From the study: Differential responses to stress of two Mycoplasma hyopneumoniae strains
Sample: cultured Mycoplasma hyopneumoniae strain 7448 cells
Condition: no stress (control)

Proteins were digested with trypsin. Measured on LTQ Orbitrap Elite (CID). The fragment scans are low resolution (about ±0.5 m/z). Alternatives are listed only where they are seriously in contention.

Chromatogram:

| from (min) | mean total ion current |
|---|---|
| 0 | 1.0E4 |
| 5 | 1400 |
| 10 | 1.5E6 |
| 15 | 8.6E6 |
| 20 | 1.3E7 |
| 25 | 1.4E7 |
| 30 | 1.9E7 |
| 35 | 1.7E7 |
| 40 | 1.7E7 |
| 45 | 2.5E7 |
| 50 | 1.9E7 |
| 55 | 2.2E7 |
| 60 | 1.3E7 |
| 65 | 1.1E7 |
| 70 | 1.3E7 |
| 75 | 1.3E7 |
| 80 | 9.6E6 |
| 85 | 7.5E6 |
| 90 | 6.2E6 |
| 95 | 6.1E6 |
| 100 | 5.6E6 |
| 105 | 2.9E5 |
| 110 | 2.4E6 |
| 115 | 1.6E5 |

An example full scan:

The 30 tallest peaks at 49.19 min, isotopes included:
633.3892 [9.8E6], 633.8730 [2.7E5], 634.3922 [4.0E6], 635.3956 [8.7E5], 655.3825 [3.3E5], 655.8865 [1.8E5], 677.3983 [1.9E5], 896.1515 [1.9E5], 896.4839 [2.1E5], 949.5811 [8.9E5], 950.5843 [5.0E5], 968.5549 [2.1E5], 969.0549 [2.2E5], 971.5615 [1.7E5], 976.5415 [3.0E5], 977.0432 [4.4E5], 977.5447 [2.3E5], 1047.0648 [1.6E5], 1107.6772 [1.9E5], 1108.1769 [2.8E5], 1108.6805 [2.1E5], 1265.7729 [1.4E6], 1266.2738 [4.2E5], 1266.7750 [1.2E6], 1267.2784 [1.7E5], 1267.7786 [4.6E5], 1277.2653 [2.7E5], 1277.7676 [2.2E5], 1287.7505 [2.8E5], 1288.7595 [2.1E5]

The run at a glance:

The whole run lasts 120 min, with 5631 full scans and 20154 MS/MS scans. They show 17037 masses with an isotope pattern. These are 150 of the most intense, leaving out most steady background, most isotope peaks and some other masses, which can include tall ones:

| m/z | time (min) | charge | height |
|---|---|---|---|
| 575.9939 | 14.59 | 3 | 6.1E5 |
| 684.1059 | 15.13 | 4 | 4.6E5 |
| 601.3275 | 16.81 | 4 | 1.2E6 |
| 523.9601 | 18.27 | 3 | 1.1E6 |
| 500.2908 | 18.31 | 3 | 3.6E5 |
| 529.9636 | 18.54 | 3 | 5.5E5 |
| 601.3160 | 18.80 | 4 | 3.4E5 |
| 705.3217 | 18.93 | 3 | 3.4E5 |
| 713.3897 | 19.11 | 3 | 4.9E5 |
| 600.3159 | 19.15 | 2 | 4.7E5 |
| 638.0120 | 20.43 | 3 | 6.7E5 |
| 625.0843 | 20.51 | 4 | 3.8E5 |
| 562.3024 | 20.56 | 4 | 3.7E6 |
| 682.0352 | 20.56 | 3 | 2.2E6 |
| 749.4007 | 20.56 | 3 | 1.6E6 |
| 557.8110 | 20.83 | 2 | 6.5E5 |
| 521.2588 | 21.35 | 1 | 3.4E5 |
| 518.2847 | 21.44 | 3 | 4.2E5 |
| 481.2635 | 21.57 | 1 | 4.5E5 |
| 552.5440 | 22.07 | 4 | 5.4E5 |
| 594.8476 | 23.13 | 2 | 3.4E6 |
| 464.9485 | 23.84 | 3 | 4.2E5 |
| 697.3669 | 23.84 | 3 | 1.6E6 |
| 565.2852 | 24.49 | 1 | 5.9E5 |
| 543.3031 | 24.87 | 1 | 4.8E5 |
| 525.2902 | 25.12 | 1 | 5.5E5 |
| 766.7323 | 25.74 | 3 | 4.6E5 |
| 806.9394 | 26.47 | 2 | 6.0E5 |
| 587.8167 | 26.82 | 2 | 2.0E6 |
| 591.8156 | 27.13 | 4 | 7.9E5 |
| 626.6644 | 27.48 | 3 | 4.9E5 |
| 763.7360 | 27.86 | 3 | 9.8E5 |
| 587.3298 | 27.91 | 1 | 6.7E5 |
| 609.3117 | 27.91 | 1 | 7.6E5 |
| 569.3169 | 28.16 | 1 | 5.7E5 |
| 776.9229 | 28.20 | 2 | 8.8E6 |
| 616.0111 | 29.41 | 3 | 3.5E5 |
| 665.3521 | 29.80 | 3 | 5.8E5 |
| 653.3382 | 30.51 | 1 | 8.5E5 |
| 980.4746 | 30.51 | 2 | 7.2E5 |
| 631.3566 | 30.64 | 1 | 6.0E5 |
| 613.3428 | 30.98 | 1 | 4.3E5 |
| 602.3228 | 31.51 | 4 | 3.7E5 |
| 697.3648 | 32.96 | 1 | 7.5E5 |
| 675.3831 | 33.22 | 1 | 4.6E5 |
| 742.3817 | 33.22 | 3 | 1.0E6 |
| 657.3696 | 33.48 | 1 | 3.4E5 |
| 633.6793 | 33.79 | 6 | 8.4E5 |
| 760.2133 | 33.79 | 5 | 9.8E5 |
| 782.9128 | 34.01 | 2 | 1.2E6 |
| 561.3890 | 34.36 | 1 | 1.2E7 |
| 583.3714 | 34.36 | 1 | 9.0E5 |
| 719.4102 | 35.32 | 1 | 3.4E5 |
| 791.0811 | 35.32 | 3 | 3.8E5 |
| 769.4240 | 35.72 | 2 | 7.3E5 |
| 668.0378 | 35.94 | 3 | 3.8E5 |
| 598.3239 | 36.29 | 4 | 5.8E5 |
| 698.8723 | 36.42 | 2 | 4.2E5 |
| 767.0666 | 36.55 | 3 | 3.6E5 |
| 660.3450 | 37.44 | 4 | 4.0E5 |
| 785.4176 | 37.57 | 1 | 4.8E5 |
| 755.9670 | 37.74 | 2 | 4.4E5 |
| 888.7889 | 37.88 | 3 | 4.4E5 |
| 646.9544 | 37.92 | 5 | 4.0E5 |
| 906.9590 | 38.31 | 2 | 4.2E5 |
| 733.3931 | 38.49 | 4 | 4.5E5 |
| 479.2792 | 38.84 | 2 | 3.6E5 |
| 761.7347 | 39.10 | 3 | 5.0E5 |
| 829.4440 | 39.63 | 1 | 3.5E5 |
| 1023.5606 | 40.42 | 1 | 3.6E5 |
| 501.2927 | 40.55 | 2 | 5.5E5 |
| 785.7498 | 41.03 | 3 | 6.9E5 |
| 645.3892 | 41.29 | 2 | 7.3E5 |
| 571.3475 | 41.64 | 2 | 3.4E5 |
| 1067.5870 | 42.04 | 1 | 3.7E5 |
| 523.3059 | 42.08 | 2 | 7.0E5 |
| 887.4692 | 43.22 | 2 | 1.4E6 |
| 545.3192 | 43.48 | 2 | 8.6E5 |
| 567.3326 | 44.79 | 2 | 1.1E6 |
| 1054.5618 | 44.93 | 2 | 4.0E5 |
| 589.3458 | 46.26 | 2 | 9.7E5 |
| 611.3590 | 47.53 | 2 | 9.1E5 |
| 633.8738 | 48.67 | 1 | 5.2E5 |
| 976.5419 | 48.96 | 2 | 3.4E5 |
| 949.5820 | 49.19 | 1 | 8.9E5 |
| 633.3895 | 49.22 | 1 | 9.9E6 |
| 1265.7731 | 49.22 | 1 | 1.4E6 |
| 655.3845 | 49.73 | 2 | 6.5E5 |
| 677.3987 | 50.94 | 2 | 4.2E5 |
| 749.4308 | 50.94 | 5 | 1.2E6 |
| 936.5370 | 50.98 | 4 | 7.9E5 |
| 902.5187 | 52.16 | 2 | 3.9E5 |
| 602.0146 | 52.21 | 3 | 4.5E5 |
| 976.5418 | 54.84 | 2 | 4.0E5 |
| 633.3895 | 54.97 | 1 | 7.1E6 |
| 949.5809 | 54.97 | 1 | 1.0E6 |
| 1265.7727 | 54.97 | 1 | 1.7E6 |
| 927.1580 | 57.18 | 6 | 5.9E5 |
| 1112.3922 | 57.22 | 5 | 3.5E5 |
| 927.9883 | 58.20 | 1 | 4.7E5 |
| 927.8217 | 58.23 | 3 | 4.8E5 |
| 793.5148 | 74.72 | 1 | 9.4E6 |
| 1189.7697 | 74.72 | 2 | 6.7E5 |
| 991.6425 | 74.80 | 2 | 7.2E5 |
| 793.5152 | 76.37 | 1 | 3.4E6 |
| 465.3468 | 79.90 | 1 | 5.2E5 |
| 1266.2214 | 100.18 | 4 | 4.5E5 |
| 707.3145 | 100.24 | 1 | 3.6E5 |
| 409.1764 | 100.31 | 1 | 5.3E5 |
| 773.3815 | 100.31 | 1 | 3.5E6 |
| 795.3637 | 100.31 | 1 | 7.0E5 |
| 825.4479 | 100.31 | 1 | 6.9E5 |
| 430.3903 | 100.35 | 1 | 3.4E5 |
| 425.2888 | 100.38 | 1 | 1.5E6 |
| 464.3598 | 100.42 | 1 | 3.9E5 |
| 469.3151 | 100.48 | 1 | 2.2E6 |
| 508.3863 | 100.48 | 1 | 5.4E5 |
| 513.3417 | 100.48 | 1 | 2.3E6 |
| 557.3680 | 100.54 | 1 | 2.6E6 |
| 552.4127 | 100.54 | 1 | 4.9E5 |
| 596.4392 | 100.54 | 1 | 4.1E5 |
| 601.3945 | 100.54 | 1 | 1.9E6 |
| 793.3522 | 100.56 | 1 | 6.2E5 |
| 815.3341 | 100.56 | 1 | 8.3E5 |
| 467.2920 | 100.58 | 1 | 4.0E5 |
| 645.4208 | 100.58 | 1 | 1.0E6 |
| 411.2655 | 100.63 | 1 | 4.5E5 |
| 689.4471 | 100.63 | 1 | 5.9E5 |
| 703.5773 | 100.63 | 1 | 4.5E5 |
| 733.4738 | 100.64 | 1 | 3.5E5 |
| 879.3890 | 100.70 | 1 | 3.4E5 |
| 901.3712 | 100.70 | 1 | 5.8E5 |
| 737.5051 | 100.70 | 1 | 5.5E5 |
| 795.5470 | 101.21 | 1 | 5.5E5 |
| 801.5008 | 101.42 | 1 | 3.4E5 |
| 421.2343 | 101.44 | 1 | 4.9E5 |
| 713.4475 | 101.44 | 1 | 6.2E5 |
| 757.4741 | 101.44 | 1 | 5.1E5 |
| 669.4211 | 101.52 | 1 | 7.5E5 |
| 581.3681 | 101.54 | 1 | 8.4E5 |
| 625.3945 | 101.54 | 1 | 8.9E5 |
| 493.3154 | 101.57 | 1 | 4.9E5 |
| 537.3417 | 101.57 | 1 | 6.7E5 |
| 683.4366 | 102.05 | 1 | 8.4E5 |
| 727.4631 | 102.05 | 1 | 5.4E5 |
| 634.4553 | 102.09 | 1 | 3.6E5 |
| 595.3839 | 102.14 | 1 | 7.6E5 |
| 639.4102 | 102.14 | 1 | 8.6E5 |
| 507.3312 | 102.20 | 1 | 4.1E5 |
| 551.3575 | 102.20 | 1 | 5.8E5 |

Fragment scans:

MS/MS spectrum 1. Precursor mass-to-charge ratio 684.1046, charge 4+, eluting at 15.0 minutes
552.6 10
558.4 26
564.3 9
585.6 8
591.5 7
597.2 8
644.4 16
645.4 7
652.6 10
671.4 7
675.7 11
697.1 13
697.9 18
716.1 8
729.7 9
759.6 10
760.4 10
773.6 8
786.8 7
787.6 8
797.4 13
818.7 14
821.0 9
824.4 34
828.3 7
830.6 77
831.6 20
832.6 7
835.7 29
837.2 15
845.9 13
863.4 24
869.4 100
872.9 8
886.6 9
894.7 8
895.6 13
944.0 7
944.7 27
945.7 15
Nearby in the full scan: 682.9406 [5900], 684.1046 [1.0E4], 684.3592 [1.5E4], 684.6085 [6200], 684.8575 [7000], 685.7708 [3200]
Interpreted peaks: 944.7 is y8, 716.1 is y13²⁺, 773.6 is y14²⁺ +D, 830.6 is y15²⁺ +N, 894.7 is y16²⁺ +K, 869.4 is y24³⁺, 644.4 is b6, 652.6 is b12²⁺, 845.9 is b16²⁺, 895.6 is b17²⁺ +V, 671.4 is y12-H2O²⁺, 828.3 is b8-NH3, 645.4 is b6 13C, 945.7 is y8 13C
Proposed peptide: KTDLADNSTKNDATNTVLAQEKEVK
How sure: very strong, 99%

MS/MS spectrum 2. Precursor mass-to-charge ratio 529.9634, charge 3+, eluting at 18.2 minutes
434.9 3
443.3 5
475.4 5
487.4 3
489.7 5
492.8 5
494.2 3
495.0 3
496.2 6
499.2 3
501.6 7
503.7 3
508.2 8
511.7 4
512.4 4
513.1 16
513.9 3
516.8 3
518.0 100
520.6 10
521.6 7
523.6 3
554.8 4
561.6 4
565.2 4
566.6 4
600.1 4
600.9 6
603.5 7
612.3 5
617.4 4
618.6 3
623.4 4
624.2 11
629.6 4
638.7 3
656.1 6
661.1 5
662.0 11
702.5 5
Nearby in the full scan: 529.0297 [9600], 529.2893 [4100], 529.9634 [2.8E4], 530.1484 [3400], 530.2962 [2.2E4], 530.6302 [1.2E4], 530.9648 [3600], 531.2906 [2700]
Interpreted peaks: 603.5 is y5, 702.5 is y6 +V
Proposed peptide: EGGRTVGAGTVTEIIK
How sure: strong, 90%

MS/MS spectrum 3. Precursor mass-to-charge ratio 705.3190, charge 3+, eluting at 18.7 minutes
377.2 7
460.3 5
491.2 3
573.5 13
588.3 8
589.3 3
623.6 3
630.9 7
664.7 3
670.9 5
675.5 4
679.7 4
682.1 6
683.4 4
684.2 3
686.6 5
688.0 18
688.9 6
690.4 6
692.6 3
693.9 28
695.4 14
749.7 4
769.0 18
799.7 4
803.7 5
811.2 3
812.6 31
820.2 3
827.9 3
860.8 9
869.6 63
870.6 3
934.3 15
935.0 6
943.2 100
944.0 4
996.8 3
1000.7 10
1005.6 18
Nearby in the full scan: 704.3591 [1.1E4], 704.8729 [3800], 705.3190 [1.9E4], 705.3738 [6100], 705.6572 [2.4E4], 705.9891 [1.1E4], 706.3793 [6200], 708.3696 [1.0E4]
Interpreted peaks: 460.3 is y4, 588.3 is y5 +Q, 573.5 is y10²⁺, 630.9 is y11²⁺ +D, 695.4 is y12²⁺ +E, 769.0 is y13²⁺ +F, 812.6 is y14²⁺ +S, 869.6 is y15²⁺ +N, 943.2 is y16²⁺ +F, 1000.7 is y17²⁺ +D, 377.2 is b3 +NDF, 491.2 is b4 +N, 827.9 is b14²⁺, 683.4 is y6-H2O, 860.8 is y15-H2O²⁺ or y15-NH3²⁺, 934.3 is y16-H2O²⁺ or y16-NH3²⁺, 589.3 is y5 13C
Proposed peptide: NDFNSFEDSKNDIQNQAK
How sure: very strong, 99%

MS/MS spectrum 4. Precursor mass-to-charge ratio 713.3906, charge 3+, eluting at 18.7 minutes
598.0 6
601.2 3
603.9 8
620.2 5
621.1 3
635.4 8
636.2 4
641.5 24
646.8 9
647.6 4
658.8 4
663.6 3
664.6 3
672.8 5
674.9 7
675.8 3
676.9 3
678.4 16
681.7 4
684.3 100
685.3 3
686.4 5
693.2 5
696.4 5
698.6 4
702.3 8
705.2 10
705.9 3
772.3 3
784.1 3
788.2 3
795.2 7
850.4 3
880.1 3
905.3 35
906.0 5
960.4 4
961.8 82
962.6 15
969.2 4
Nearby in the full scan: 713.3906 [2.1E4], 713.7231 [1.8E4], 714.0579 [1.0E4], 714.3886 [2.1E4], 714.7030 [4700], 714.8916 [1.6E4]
Interpreted peaks: 772.3 is y7, 696.4 is b6, 684.3 is b12²⁺, 678.4 is b6-H2O
Proposed peptide: (pyro)-QKNTLKDSQVLKPNTEIQA
How sure: strong, 90%

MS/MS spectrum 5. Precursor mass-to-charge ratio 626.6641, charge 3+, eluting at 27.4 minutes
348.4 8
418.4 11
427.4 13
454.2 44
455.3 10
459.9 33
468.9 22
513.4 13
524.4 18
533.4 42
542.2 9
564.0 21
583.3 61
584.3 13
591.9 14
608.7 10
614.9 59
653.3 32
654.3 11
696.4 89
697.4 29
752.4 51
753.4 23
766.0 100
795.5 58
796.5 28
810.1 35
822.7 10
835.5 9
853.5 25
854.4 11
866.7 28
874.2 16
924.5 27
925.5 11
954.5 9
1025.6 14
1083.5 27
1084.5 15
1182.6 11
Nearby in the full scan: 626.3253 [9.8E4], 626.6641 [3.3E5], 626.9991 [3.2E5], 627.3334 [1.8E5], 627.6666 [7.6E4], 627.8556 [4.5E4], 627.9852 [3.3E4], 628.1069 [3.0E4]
Interpreted peaks: 454.2 is y4, 583.3 is y5 +E, 696.4 is y6 +L, 795.5 is y7 +V, 924.5 is y8 +E, 1025.6 is y9 +T, 513.4 is y9²⁺, 564.0 is y10²⁺ +T, 653.3 is b5, 752.4 is b6 +V, 853.5 is b7 +T, 427.4 is b7²⁺, 954.5 is b8 +T, 1083.5 is b9 +E, 542.2 is b9²⁺, 1182.6 is b10 +V, 591.9 is b10²⁺, 810.1 is b14²⁺, 866.7 is b15²⁺ +L, 835.5 is b7-H2O, 468.9 is b8-H2O²⁺, 533.4 is b9-H2O²⁺, 455.3 is y4 13C, 584.3 is y5 13C, 654.3 is b5 13C, 697.4 is y6 13C, 753.4 is b6 13C, 796.5 is y7 13C, 854.4 is b7 13C, 925.5 is y8 13C, 1084.5 is b9 13C
Proposed peptide: RFEGYVTTEVLEGHLK
How sure: very strong, 99%

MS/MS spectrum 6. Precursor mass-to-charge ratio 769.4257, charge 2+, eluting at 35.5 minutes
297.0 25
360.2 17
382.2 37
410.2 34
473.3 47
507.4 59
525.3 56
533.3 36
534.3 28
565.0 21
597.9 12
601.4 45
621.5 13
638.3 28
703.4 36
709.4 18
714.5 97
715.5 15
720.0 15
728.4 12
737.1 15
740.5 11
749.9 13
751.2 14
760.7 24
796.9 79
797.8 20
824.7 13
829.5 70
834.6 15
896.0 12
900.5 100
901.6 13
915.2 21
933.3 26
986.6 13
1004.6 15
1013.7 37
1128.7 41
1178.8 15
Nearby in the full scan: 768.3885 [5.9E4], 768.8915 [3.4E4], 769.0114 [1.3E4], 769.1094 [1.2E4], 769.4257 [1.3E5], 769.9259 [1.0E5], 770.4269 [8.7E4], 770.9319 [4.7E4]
Interpreted peaks: 360.2 is y3 +QGR, 473.3 is y4 +I, 601.4 is y5 +K, 714.5 is y6 +L, 829.5 is y7 +D, 900.5 is y8 +A, 1013.7 is y9 +L, 507.4 is y9²⁺, 1128.7 is y10 +D, 565.0 is y10²⁺, 621.5 is y11²⁺ +I, 297.0 is b3 +(pyro)-QAN, 410.2 is b4 +I, 525.3 is b5 +D, 638.3 is b6 +L, 709.4 is b7 +A, 533.3 is b10²⁺ +DLK, 1178.8 is b11 +I, 382.2 is a4, 760.7 is precursor-H2O²⁺, 715.5 is y6 13C, 901.6 is y8 13C
Proposed peptide: (pyro)-QANIDLADLKIQGR
How sure: very strong, 99%

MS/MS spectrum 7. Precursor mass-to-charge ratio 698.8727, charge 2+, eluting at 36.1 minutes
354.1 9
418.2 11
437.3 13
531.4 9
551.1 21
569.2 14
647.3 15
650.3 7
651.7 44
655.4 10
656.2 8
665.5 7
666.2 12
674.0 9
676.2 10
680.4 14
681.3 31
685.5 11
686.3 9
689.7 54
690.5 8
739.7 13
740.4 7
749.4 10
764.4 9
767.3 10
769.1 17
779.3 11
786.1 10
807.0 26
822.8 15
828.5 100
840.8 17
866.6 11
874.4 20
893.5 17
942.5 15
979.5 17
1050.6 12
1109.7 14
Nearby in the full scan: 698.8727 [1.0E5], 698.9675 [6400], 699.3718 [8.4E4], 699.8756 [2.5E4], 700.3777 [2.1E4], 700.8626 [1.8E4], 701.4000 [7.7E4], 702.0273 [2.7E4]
Interpreted peaks: 418.2 is y4, 531.4 is y5 +I, 828.5 is y8 +PEA, 942.5 is y9 +N, 354.1 is b3 +(pyro)-QLE, 569.2 is b5 +TN, 666.2 is b6 +P, 866.6 is b8 +EA, 979.5 is b9 +I, 1050.6 is b10 +A, 437.3 is b4-H2O, 551.1 is b5-H2O, 689.7 is precursor-H2O²⁺
Proposed peptide: (pyro)-QLETNPEAIASIK
How sure: very strong, 99%

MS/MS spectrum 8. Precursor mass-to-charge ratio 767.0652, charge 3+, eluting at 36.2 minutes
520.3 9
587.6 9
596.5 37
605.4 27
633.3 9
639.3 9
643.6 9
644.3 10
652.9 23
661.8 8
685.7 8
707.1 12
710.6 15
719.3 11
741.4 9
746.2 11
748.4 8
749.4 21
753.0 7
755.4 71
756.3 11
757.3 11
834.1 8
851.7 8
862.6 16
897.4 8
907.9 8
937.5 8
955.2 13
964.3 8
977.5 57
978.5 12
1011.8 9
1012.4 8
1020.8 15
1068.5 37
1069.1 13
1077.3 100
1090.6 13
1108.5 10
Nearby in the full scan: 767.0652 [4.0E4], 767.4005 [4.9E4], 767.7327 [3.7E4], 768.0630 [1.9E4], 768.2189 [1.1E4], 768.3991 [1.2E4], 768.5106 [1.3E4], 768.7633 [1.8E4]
Interpreted peaks: 520.3 is y4, 633.3 is y5 +I, 748.4 is y6 +D, 862.6 is y7 +N, 977.5 is y8 +D, 1090.6 is y9 +L, 596.5 is y10²⁺ +T, 937.5 is b8, 1108.5 is b10 +GN, 605.4 is b11²⁺ +T, 661.8 is b12²⁺ +L, 719.3 is b13²⁺ +D, 834.1 is b15²⁺ +ND, 964.3 is b17²⁺ +IM(ox), 1020.8 is b18²⁺ +L, 1077.3 is b19²⁺ +I, 710.6 is b13-H2O²⁺, 955.2 is b17-H2O²⁺, 978.5 is y8 13C
Proposed peptide: IITHPNFNGNTLDNDIM(ox)LIK
How sure: very strong, 99%

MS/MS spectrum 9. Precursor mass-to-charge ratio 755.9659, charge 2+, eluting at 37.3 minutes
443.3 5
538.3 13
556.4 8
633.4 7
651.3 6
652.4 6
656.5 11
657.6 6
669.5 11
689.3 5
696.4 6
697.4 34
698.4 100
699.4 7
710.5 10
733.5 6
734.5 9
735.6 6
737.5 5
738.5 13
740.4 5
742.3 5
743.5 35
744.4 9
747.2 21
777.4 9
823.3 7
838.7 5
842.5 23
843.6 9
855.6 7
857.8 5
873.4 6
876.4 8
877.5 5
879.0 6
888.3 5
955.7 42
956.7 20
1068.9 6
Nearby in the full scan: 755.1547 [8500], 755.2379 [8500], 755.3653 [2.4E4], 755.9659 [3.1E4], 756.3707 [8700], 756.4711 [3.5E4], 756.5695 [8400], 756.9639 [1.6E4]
Interpreted peaks: 656.5 is y6, 743.5 is y7 +S, 842.5 is y8 +V, 955.7 is y9 +L, 1068.9 is y10 +I, 556.4 is b5, 669.5 is b6 +L, 855.6 is b8 +VS, 538.3 is b5-H2O, 838.7 is b8-NH3, 747.2 is precursor-H2O²⁺, 657.6 is y6 13C, 744.4 is y7 13C, 843.6 is y8 13C, 956.7 is y9 13C
Proposed peptide: NINTILVSPVIVTK
How sure: strong, 90%

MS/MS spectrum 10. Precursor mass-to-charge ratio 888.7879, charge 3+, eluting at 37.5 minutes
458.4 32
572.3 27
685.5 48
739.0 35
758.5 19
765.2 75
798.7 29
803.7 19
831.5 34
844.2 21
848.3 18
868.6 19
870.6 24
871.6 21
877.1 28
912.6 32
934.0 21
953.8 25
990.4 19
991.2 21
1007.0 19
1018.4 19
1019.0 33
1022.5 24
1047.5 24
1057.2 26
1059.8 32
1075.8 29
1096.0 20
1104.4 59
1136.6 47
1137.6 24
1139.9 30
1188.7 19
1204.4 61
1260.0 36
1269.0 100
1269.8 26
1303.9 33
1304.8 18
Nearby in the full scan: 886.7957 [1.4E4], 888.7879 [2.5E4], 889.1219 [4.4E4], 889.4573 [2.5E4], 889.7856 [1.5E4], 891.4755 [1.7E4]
Interpreted peaks: 458.4 is y4, 572.3 is y5 +N, 685.5 is y6 +L, 798.7 is y7 +I, 912.6 is y8 +N, 1059.8 is y9 +F, 1188.7 is y10 +E, 1303.9 is y11 +D, 765.2 is y13²⁺ +PK, 1018.4 is y17²⁺, 1139.9 is y19²⁺ +EL, 1204.4 is y20²⁺ +E, 1269.0 is y21²⁺ +E, 758.5 is b6, 1022.5 is b8 +TY, 1136.6 is b9 +N, 739.0 is b12²⁺ +PKD, 803.7 is b13²⁺ +E, 877.1 is b14²⁺ +F, 934.0 is b15²⁺ +N, 1104.4 is b18²⁺ +ILN, 1260.0 is b21²⁺ +PLT, 1137.6 is b9 13C, 1304.8 is y11 13C
Proposed peptide: KEEELETYNPKDEFNILNPLTK
How sure: very strong, 99%

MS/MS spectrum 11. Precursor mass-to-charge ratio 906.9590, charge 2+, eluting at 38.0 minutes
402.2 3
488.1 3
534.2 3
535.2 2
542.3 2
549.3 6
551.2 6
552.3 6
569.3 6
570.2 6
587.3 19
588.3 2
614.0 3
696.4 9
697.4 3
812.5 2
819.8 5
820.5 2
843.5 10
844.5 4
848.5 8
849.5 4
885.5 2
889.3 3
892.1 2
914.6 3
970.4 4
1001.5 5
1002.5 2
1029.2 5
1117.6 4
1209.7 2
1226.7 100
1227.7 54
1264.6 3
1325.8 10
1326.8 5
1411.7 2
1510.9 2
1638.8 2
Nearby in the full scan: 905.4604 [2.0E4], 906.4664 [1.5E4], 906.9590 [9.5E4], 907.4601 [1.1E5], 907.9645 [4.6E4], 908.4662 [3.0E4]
Interpreted peaks: 402.2 is y3 +QVR, 549.3 is y4 +F, 696.4 is y5 +F, 843.5 is y6 +F, 914.6 is y7 +A, 1001.5 is y8 +S, 1226.7 is y10 +PQ, 614.0 is y10²⁺, 1325.8 is y11 +V, 488.1 is b5, 587.3 is b6 +V, 812.5 is b8 +PQ, 970.4 is b10 +SA, 1117.6 is b11 +F, 1264.6 is b12 +F, 1411.7 is b13 +F, 1638.8 is b15 +QV, 1209.7 is y10-NH3, 569.3 is b6-H2O, 588.3 is b6 13C, 697.4 is y5 13C, 844.5 is y6 13C, 1002.5 is y8 13C, 1227.7 is y10 13C, 1326.8 is y11 13C
Proposed peptide: SSQGQVPQSAFFFQVR
How sure: very strong, 99%

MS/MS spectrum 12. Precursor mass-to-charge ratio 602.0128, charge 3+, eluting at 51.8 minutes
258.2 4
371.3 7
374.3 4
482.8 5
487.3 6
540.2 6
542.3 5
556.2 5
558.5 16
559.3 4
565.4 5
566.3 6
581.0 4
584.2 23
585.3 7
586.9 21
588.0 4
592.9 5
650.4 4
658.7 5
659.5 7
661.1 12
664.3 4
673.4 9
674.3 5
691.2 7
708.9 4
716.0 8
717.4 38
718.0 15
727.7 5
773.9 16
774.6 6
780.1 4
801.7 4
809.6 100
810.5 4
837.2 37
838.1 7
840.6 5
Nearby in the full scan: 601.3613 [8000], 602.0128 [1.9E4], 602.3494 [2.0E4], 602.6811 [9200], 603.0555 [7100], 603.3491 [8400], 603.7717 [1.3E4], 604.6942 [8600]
Interpreted peaks: 374.3 is y3 +KNI, 487.3 is y4 +I, 558.5 is y5 +A, 673.4 is y6 +D, 482.8 is y8²⁺ +YQ, 661.1 is y11²⁺ +DKI, 717.4 is y12²⁺ +I, 773.9 is y13²⁺ +I, 809.6 is y14²⁺ +A, 258.2 is b3 +SVA, 371.3 is b4 +I, 840.6 is b8, 659.5 is b12²⁺, 716.0 is b13²⁺ +I, 780.1 is b14²⁺ +K, 837.2 is b15²⁺ +N, 559.3 is y5 13C, 674.3 is y6 13C
Proposed peptide: SVAIIDKIYQDAIKNI
How sure: very strong, 99%

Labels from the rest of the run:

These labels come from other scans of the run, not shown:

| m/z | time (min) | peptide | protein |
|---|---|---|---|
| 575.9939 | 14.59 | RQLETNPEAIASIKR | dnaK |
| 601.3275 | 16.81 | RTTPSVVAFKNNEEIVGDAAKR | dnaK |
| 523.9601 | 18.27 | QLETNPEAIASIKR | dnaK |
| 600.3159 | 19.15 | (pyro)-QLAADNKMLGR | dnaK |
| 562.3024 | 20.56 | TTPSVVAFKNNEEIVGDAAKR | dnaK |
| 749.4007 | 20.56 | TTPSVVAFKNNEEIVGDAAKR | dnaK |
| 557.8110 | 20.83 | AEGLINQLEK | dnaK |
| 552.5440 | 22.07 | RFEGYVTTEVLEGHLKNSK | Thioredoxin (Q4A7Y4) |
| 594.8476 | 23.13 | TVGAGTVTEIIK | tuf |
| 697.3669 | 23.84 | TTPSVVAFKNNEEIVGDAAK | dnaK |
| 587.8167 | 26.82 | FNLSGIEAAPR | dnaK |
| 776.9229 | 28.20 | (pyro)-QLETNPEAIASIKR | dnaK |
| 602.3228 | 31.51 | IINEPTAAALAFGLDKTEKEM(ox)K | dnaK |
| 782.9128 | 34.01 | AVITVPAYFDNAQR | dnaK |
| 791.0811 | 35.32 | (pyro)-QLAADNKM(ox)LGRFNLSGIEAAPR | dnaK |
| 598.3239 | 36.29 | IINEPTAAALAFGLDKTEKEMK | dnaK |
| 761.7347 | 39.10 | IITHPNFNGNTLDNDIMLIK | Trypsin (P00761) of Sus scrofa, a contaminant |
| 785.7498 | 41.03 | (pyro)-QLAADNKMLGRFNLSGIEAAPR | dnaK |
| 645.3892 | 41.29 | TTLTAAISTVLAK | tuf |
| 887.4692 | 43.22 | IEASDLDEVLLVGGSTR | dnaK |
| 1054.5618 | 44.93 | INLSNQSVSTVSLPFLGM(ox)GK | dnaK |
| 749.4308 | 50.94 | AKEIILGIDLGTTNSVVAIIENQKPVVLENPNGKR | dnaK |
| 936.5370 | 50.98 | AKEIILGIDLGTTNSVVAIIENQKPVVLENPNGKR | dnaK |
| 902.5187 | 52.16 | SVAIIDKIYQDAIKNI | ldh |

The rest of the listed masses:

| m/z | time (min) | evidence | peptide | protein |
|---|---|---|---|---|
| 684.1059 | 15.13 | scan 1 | KTDLADNSTKNDATNTVLAQEKEVK | rplV |
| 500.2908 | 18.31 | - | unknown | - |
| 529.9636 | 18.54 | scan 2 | EGGRTVGAGTVTEIIK | tuf |
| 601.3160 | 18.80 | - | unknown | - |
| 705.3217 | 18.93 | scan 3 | NDFNSFEDSKNDIQNQAK | lon |
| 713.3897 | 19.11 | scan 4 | (pyro)-QKNTLKDSQVLKPNTEIQA | rpsB |
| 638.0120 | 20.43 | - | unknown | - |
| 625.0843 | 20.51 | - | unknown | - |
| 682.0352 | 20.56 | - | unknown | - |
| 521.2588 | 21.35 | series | likely a PEG-type polymer or detergent, one of a series with steps of C2H4O | - |
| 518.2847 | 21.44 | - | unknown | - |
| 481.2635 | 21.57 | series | likely a PEG-type polymer or detergent, one of a series with steps of C2H4O | - |
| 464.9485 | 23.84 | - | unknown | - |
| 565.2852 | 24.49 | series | likely a PEG-type polymer or detergent, one of a series with steps of C2H4O | - |
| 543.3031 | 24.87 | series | likely a PEG-type polymer or detergent, one of a series with steps of C2H4O | - |
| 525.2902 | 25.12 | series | likely a PEG-type polymer or detergent, one of a series with steps of C2H4O | - |
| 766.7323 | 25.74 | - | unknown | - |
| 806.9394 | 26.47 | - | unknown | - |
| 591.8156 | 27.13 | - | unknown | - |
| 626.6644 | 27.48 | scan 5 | RFEGYVTTEVLEGHLK | Thioredoxin (Q4A7Y4) |
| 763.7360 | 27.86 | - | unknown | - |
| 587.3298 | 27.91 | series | likely a PEG-type polymer or detergent, one of a series with steps of C2H4O | - |
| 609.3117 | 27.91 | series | likely a PEG-type polymer or detergent, one of a series with steps of C2H4O | - |
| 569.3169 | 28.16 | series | likely a PEG-type polymer or detergent, one of a series with steps of C2H4O | - |
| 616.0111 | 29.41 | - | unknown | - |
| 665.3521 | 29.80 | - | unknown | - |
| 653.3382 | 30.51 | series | likely a PEG-type polymer or detergent, one of a series with steps of C2H4O | - |
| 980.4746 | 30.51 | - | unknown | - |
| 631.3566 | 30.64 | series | likely a PEG-type polymer or detergent, one of a series with steps of C2H4O | - |
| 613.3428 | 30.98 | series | likely a PEG-type polymer or detergent, one of a series with steps of C2H4O | - |
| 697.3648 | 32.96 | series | likely a PEG-type polymer or detergent, one of a series with steps of C2H4O | - |
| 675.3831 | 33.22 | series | likely a PEG-type polymer or detergent, one of a series with steps of C2H4O | - |
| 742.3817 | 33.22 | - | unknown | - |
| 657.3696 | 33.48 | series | likely a PEG-type polymer or detergent, one of a series with steps of C2H4O | - |
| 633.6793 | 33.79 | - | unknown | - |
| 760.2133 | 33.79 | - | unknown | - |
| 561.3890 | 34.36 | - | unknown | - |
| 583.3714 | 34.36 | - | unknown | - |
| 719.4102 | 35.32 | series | likely a PEG-type polymer or detergent, one of a series with steps of C2H4O | - |
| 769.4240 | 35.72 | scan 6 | (pyro)-QANIDLADLKIQGR | pdhC |
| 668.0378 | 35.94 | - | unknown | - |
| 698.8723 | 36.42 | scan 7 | (pyro)-QLETNPEAIASIK | dnaK |
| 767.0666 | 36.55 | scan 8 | IITHPNFNGNTLDNDIM(ox)LIK | Trypsin (P00761) of Sus scrofa, a contaminant |
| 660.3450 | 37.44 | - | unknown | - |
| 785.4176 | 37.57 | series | likely a PEG-type polymer or detergent, one of a series with steps of C2H4O | - |
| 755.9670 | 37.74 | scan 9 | NINTILVSPVIVTK | p46 |
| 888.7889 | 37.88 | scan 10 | KEEELETYNPKDEFNILNPLTK | P216 surface protein (Q4A7M7) |
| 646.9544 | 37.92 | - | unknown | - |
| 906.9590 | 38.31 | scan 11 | SSQGQVPQSAFFFQVR | Adhesin like-protein P146 (Q4A764) |
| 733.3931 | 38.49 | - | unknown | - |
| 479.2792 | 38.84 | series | likely a PEG-type polymer or detergent, one of a series with steps of C2H4O | - |
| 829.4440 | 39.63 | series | likely a PEG-type polymer or detergent, one of a series with steps of C2H4O | - |
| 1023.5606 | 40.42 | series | likely a PEG-type polymer or detergent, one of a series with steps of C2H4O | - |
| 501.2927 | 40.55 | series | likely a PEG-type polymer or detergent, one of a series with steps of C2H4O | - |
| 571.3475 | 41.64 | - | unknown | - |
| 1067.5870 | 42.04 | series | likely a PEG-type polymer or detergent, one of a series with steps of C2H4O | - |
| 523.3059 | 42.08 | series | likely a PEG-type polymer or detergent, one of a series with steps of C2H4O | - |
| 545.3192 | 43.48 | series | likely a PEG-type polymer or detergent, one of a series with steps of C2H4O | - |
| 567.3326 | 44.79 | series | likely a PEG-type polymer or detergent, one of a series with steps of C2H4O | - |
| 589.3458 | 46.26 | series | likely a PEG-type polymer or detergent, one of a series with steps of C2H4O | - |
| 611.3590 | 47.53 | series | likely a PEG-type polymer or detergent, one of a series with steps of C2H4O | - |
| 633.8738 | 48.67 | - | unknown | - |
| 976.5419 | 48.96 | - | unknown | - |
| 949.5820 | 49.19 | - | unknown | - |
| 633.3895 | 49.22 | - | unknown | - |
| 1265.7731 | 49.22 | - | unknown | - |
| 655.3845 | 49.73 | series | likely a PEG-type polymer or detergent, one of a series with steps of C2H4O | - |
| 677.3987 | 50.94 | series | likely a PEG-type polymer or detergent, one of a series with steps of C2H4O | - |
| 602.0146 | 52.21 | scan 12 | SVAIIDKIYQDAIKNI | ldh |
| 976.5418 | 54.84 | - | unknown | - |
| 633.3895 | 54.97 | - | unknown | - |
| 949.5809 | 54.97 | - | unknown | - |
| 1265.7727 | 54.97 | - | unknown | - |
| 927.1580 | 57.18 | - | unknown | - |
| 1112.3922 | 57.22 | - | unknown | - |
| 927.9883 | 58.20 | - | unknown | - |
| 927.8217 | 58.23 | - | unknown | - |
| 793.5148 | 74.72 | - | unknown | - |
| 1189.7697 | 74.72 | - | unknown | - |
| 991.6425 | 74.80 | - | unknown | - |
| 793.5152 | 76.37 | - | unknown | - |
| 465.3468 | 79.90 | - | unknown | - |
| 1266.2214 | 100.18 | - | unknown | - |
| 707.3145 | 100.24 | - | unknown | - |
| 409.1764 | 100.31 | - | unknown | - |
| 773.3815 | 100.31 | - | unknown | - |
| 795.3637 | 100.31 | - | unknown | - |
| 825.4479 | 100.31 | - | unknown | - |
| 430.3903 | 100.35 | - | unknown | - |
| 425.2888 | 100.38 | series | likely a PEG-type polymer or detergent, one of a series with steps of C2H4O | - |
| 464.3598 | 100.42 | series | likely a PEG-type polymer or detergent, one of a series with steps of C2H4O | - |
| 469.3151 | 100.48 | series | likely a PEG-type polymer or detergent, one of a series with steps of C2H4O | - |
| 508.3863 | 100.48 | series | likely a PEG-type polymer or detergent, one of a series with steps of C2H4O | - |
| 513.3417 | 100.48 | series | likely a PEG-type polymer or detergent, one of a series with steps of C2H4O | - |
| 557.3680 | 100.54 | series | likely a PEG-type polymer or detergent, one of a series with steps of C2H4O | - |
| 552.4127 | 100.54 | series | likely a PEG-type polymer or detergent, one of a series with steps of C2H4O | - |
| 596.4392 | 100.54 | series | likely a PEG-type polymer or detergent, one of a series with steps of C2H4O | - |
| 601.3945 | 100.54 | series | likely a PEG-type polymer or detergent, one of a series with steps of C2H4O | - |
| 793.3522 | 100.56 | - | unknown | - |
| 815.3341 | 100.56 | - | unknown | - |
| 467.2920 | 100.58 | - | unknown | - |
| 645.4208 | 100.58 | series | likely a PEG-type polymer or detergent, one of a series with steps of C2H4O | - |
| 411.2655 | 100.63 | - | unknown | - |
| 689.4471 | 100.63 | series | likely a PEG-type polymer or detergent, one of a series with steps of C2H4O | - |
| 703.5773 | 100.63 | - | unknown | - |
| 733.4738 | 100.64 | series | likely a PEG-type polymer or detergent, one of a series with steps of C2H4O | - |
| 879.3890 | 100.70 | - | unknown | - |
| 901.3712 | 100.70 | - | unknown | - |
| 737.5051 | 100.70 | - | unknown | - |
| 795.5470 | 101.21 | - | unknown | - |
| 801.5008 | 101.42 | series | likely a PEG-type polymer or detergent, one of a series with steps of C2H4O | - |
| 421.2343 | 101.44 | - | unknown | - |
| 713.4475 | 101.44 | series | likely a PEG-type polymer or detergent, one of a series with steps of C2H4O | - |
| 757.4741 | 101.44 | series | likely a PEG-type polymer or detergent, one of a series with steps of C2H4O | - |
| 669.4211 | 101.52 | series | likely a PEG-type polymer or detergent, one of a series with steps of C2H4O | - |
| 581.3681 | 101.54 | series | likely a PEG-type polymer or detergent, one of a series with steps of C2H4O | - |
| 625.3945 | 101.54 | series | likely a PEG-type polymer or detergent, one of a series with steps of C2H4O | - |
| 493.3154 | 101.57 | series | likely a PEG-type polymer or detergent, one of a series with steps of C2H4O | - |
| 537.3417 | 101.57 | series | likely a PEG-type polymer or detergent, one of a series with steps of C2H4O | - |
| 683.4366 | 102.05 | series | likely a PEG-type polymer or detergent, one of a series with steps of C2H4O | - |
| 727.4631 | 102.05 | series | likely a PEG-type polymer or detergent, one of a series with steps of C2H4O | - |
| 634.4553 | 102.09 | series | likely a PEG-type polymer or detergent, one of a series with steps of C2H4O | - |
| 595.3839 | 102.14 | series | likely a PEG-type polymer or detergent, one of a series with steps of C2H4O | - |
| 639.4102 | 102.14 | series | likely a PEG-type polymer or detergent, one of a series with steps of C2H4O | - |
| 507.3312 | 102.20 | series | likely a PEG-type polymer or detergent, one of a series with steps of C2H4O | - |
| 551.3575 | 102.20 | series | likely a PEG-type polymer or detergent, one of a series with steps of C2H4O | - |

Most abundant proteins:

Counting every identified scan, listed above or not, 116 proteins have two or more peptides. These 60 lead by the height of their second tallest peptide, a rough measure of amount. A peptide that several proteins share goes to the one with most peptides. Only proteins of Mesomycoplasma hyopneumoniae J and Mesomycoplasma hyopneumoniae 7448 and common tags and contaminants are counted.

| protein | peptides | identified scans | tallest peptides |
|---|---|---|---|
| Chaperone protein DnaK (dnaK, Q4A8U5) | 74 | 227 | 8.8E6 3.7E6 2.0E6 |
| Elongation factor Tu (tuf, Q4A7K0) | 34 | 78 | 3.4E6 1.9E6 7.5E5 |
| Trypsin (P00761, Sus scrofa), a common contaminant | 8 | 18 | 1.8E6 5.0E5 8.7E4 |
| Thioredoxin (MHP7448_0384, Q4A7Y4) | 14 | 29 | 5.4E5 4.9E5 3.1E5 |
| Dihydrolipoamide acetyltransferase (pdhC, Q4A7L7) | 11 | 15 | 7.3E5 3.0E5 2.3E5 |
| PB1 domain-containing protein (MHP7448_0662, Q4A765) | 31 | 49 | 2.7E5 2.5E5 2.5E5 |
| Small ribosomal subunit protein uS2 (rpsB, Q4A8V7) | 14 | 19 | 4.9E5 2.4E5 1.4E5 |
| NADH oxidase (nox, Q4A8T0) | 18 | 35 | 2.6E5 2.1E5 1.6E5 |
| Viral histone-like protein (himA, Q4A8U1) | 13 | 15 | 2.6E5 2.1E5 6.6E4 |
| P216 surface protein (MHP7448_0496, Q4A7M7) | 49 | 77 | 6.0E5 2.0E5 2.0E5 |
| Large ribosomal subunit protein uL22 (rplV, Q4A8H6) | 12 | 17 | 4.6E5 1.7E5 4.2E4 |
| P76 membrane protein (MHP7448_0497, Q4A7M6) | 54 | 84 | 1.9E5 1.6E5 1.3E5 |
| Pyruvate dehydrogenase (pdhB, Q4A8P8) | 22 | 44 | 2.5E5 1.6E5 1.5E5 |
| Large ribosomal subunit protein uL2 (rplB, Q4A8H4) | 16 | 26 | 2.3E5 1.6E5 1.3E5 |
| Elongation factor G (fusA, Q4A8T7) | 16 | 52 | 1.7E5 1.5E5 8.2E4 |
| 46 kDa surface antigen (p46, P0C0J8) | 16 | 31 | 4.4E5 1.5E5 1.2E5 |
| L-lactate dehydrogenase (ldh, Q4A8M8) | 14 | 23 | 4.5E5 1.5E5 7.2E4 |
| Lon protease (lon, Q600B5) | 5 | 8 | 3.4E5 1.5E5 8.2E4 |
| Small ribosomal subunit protein uS4 (rpsD, Q4A7F0) | 16 | 21 | 2.9E5 1.4E5 9.8E4 |
| Prolipoprotein p65 (MHP7448_0656, Q4A771) | 11 | 18 | 2.4E5 1.4E5 1.3E5 |
| Dihydrolipoyl dehydrogenase (pdhD, Q4A7L6) | 7 | 10 | 3.2E5 1.4E5 1.0E5 |
| Pyruvate dehydrogenase E1 component subunit alpha (pdhA, Q4A8P9) | 13 | 30 | 3.2E5 1.3E5 8.0E4 |
| Enolase (eno, Q4A8B5) | 10 | 19 | 1.9E5 1.3E5 6.6E4 |
| PTS system enzyme IIB component (MHP7448_0375, Q4A7Z3) | 5 | 13 | 1.5E5 1.2E5 6.8E4 |
| Adhesin like-protein P146 (MHP7448_0663, Q4A764) | 28 | 41 | 4.2E5 1.1E5 1.1E5 |
| Phosphate acetyltransferase (pta, Q4A7L4) | 5 | 14 | 2.2E5 1.1E5 6.9E4 |
| Large ribosomal subunit protein uL23 (rplW, Q4AAE2) | 7 | 12 | 3.3E5 1.1E5 4.5E4 |
| Large ribosomal subunit protein uL3 (rplC, Q4A8H1) | 23 | 38 | 1.1E5 1.0E5 1.0E5 |
| Chaperone protein DnaJ (dnaJ, Q4A8U4) | 11 | 14 | 1.4E5 9.9E4 7.3E4 |
| Large ribosomal subunit protein uL29 (rpmC, Q4A8H9) | 3 | 4 | 1.1E5 9.5E4 3.4E4 |
| Protein P97-copy 1 (MHP7448_0198, Q4A8G7) | 25 | 35 | 2.2E5 8.8E4 6.3E4 |
| Small ribosomal subunit protein bS20 (rpsT, Q4A8C0) | 2 | 4 | 1.8E5 8.7E4 |
| Large ribosomal subunit protein bL21 (rplU, Q4A8N3) | 2 | 4 | 1.3E5 8.5E4 |
| Large ribosomal subunit protein uL15 (rplO, Q4A8I9) | 9 | 11 | 1.5E5 8.4E4 4.7E4 |
| ATP-dependent 6-phosphofructokinase (pfkA, Q4A8Q3) | 7 | 16 | 2.8E5 8.3E4 4.0E4 |
| DUF1410 domain-containing protein (mhp447, Q600K8) | 16 | 19 | 9.5E4 7.2E4 5.8E4 |
| Small ribosomal subunit protein uS5 (rpsE, Q4A8I8) | 6 | 8 | 1.3E5 7.0E4 2.4E4 |
| DNA-directed RNA polymerase subunit alpha (rpoA, Q4A8J7) | 9 | 12 | 2.0E5 6.7E4 6.1E4 |
| Small ribosomal subunit protein uS11 (rpsK, Q4A8J6) | 5 | 8 | 1.2E5 6.7E4 3.8E4 |
| Large ribosomal subunit protein bL27 (rpmA, Q601F3) | 4 | 7 | 1.2E5 6.7E4 4.5E4 |
| Small ribosomal subunit protein uS12 (rpsL, Q4A8T5) | 8 | 9 | 7.0E4 6.6E4 5.6E4 |
| Small ribosomal subunit protein uS7 (rpsG, Q4A8T6) | 4 | 6 | 6.6E4 6.5E4 2.0E4 |
| DNA-directed RNA polymerase subunit beta (rpoB, Q4A7A9) | 12 | 16 | 7.4E4 6.3E4 4.2E4 |
| Large ribosomal subunit protein uL18 (rplR, Q4A8I7) | 8 | 12 | 8.8E4 6.3E4 3.5E4 |
| Acetate kinase (ackA, Q4A7L5) | 8 | 10 | 7.8E4 6.2E4 4.7E4 |
| Tryptophan--tRNA ligase (trpS, Q4A7D6) | 4 | 5 | 7.5E4 6.1E4 3.0E4 |
| Phosphotriesterase-related protein (MHP7448_0377, Q4A7Z1) | 2 | 4 | 6.4E4 6.0E4 |
| Glyceraldehyde-3-phosphate dehydrogenase (gap, Q4A8X7) | 8 | 12 | 6.4E4 5.7E4 3.6E4 |
| Adenine phosphoribosyltransferase (apt, Q4A8Q0) | 3 | 5 | 1.5E5 5.6E4 2.5E4 |
| Large ribosomal subunit protein uL14 (rplN, Q4A8I1) | 7 | 10 | 6.3E4 5.5E4 5.4E4 |
| transketolase (tkt, Q4A7U3) | 7 | 10 | 8.2E4 5.3E4 4.2E4 |
| Small ribosomal subunit protein bS18 (rpsR, Q4A872) | 3 | 3 | 7.0E4 5.2E4 2.4E4 |
| Small ribosomal subunit protein uS15 (rpsO, Q4A8Q9) | 3 | 4 | 2.0E5 5.0E4 4.0E4 |
| Lppt protein (MHP7448_0372, Q4A7Z6) | 6 | 9 | 6.4E4 4.8E4 3.9E4 |
| Protein P102-copy 1 (MHP7448_0199, Q4A8G6) | 12 | 16 | 5.9E4 4.6E4 4.0E4 |
| Trigger factor (tig, Q4A8L6) | 6 | 10 | 9.6E4 4.6E4 2.6E4 |
| ATP synthase beta chain (atpD-1, Q4A9L0) | 5 | 10 | 8.0E4 4.5E4 2.6E4 |
| Thiol peroxidase (tpx, Q4A8R6) | 6 | 8 | 4.7E4 4.5E4 3.7E4 |
| Large ribosomal subunit protein uL11 (rplK, Q4A7R2) | 4 | 8 | 8.2E4 4.5E4 1.0E4 |
| Triosephosphate isomerase (tpiA, Q4A8R0) | 2 | 5 | 7.6E4 4.5E4 |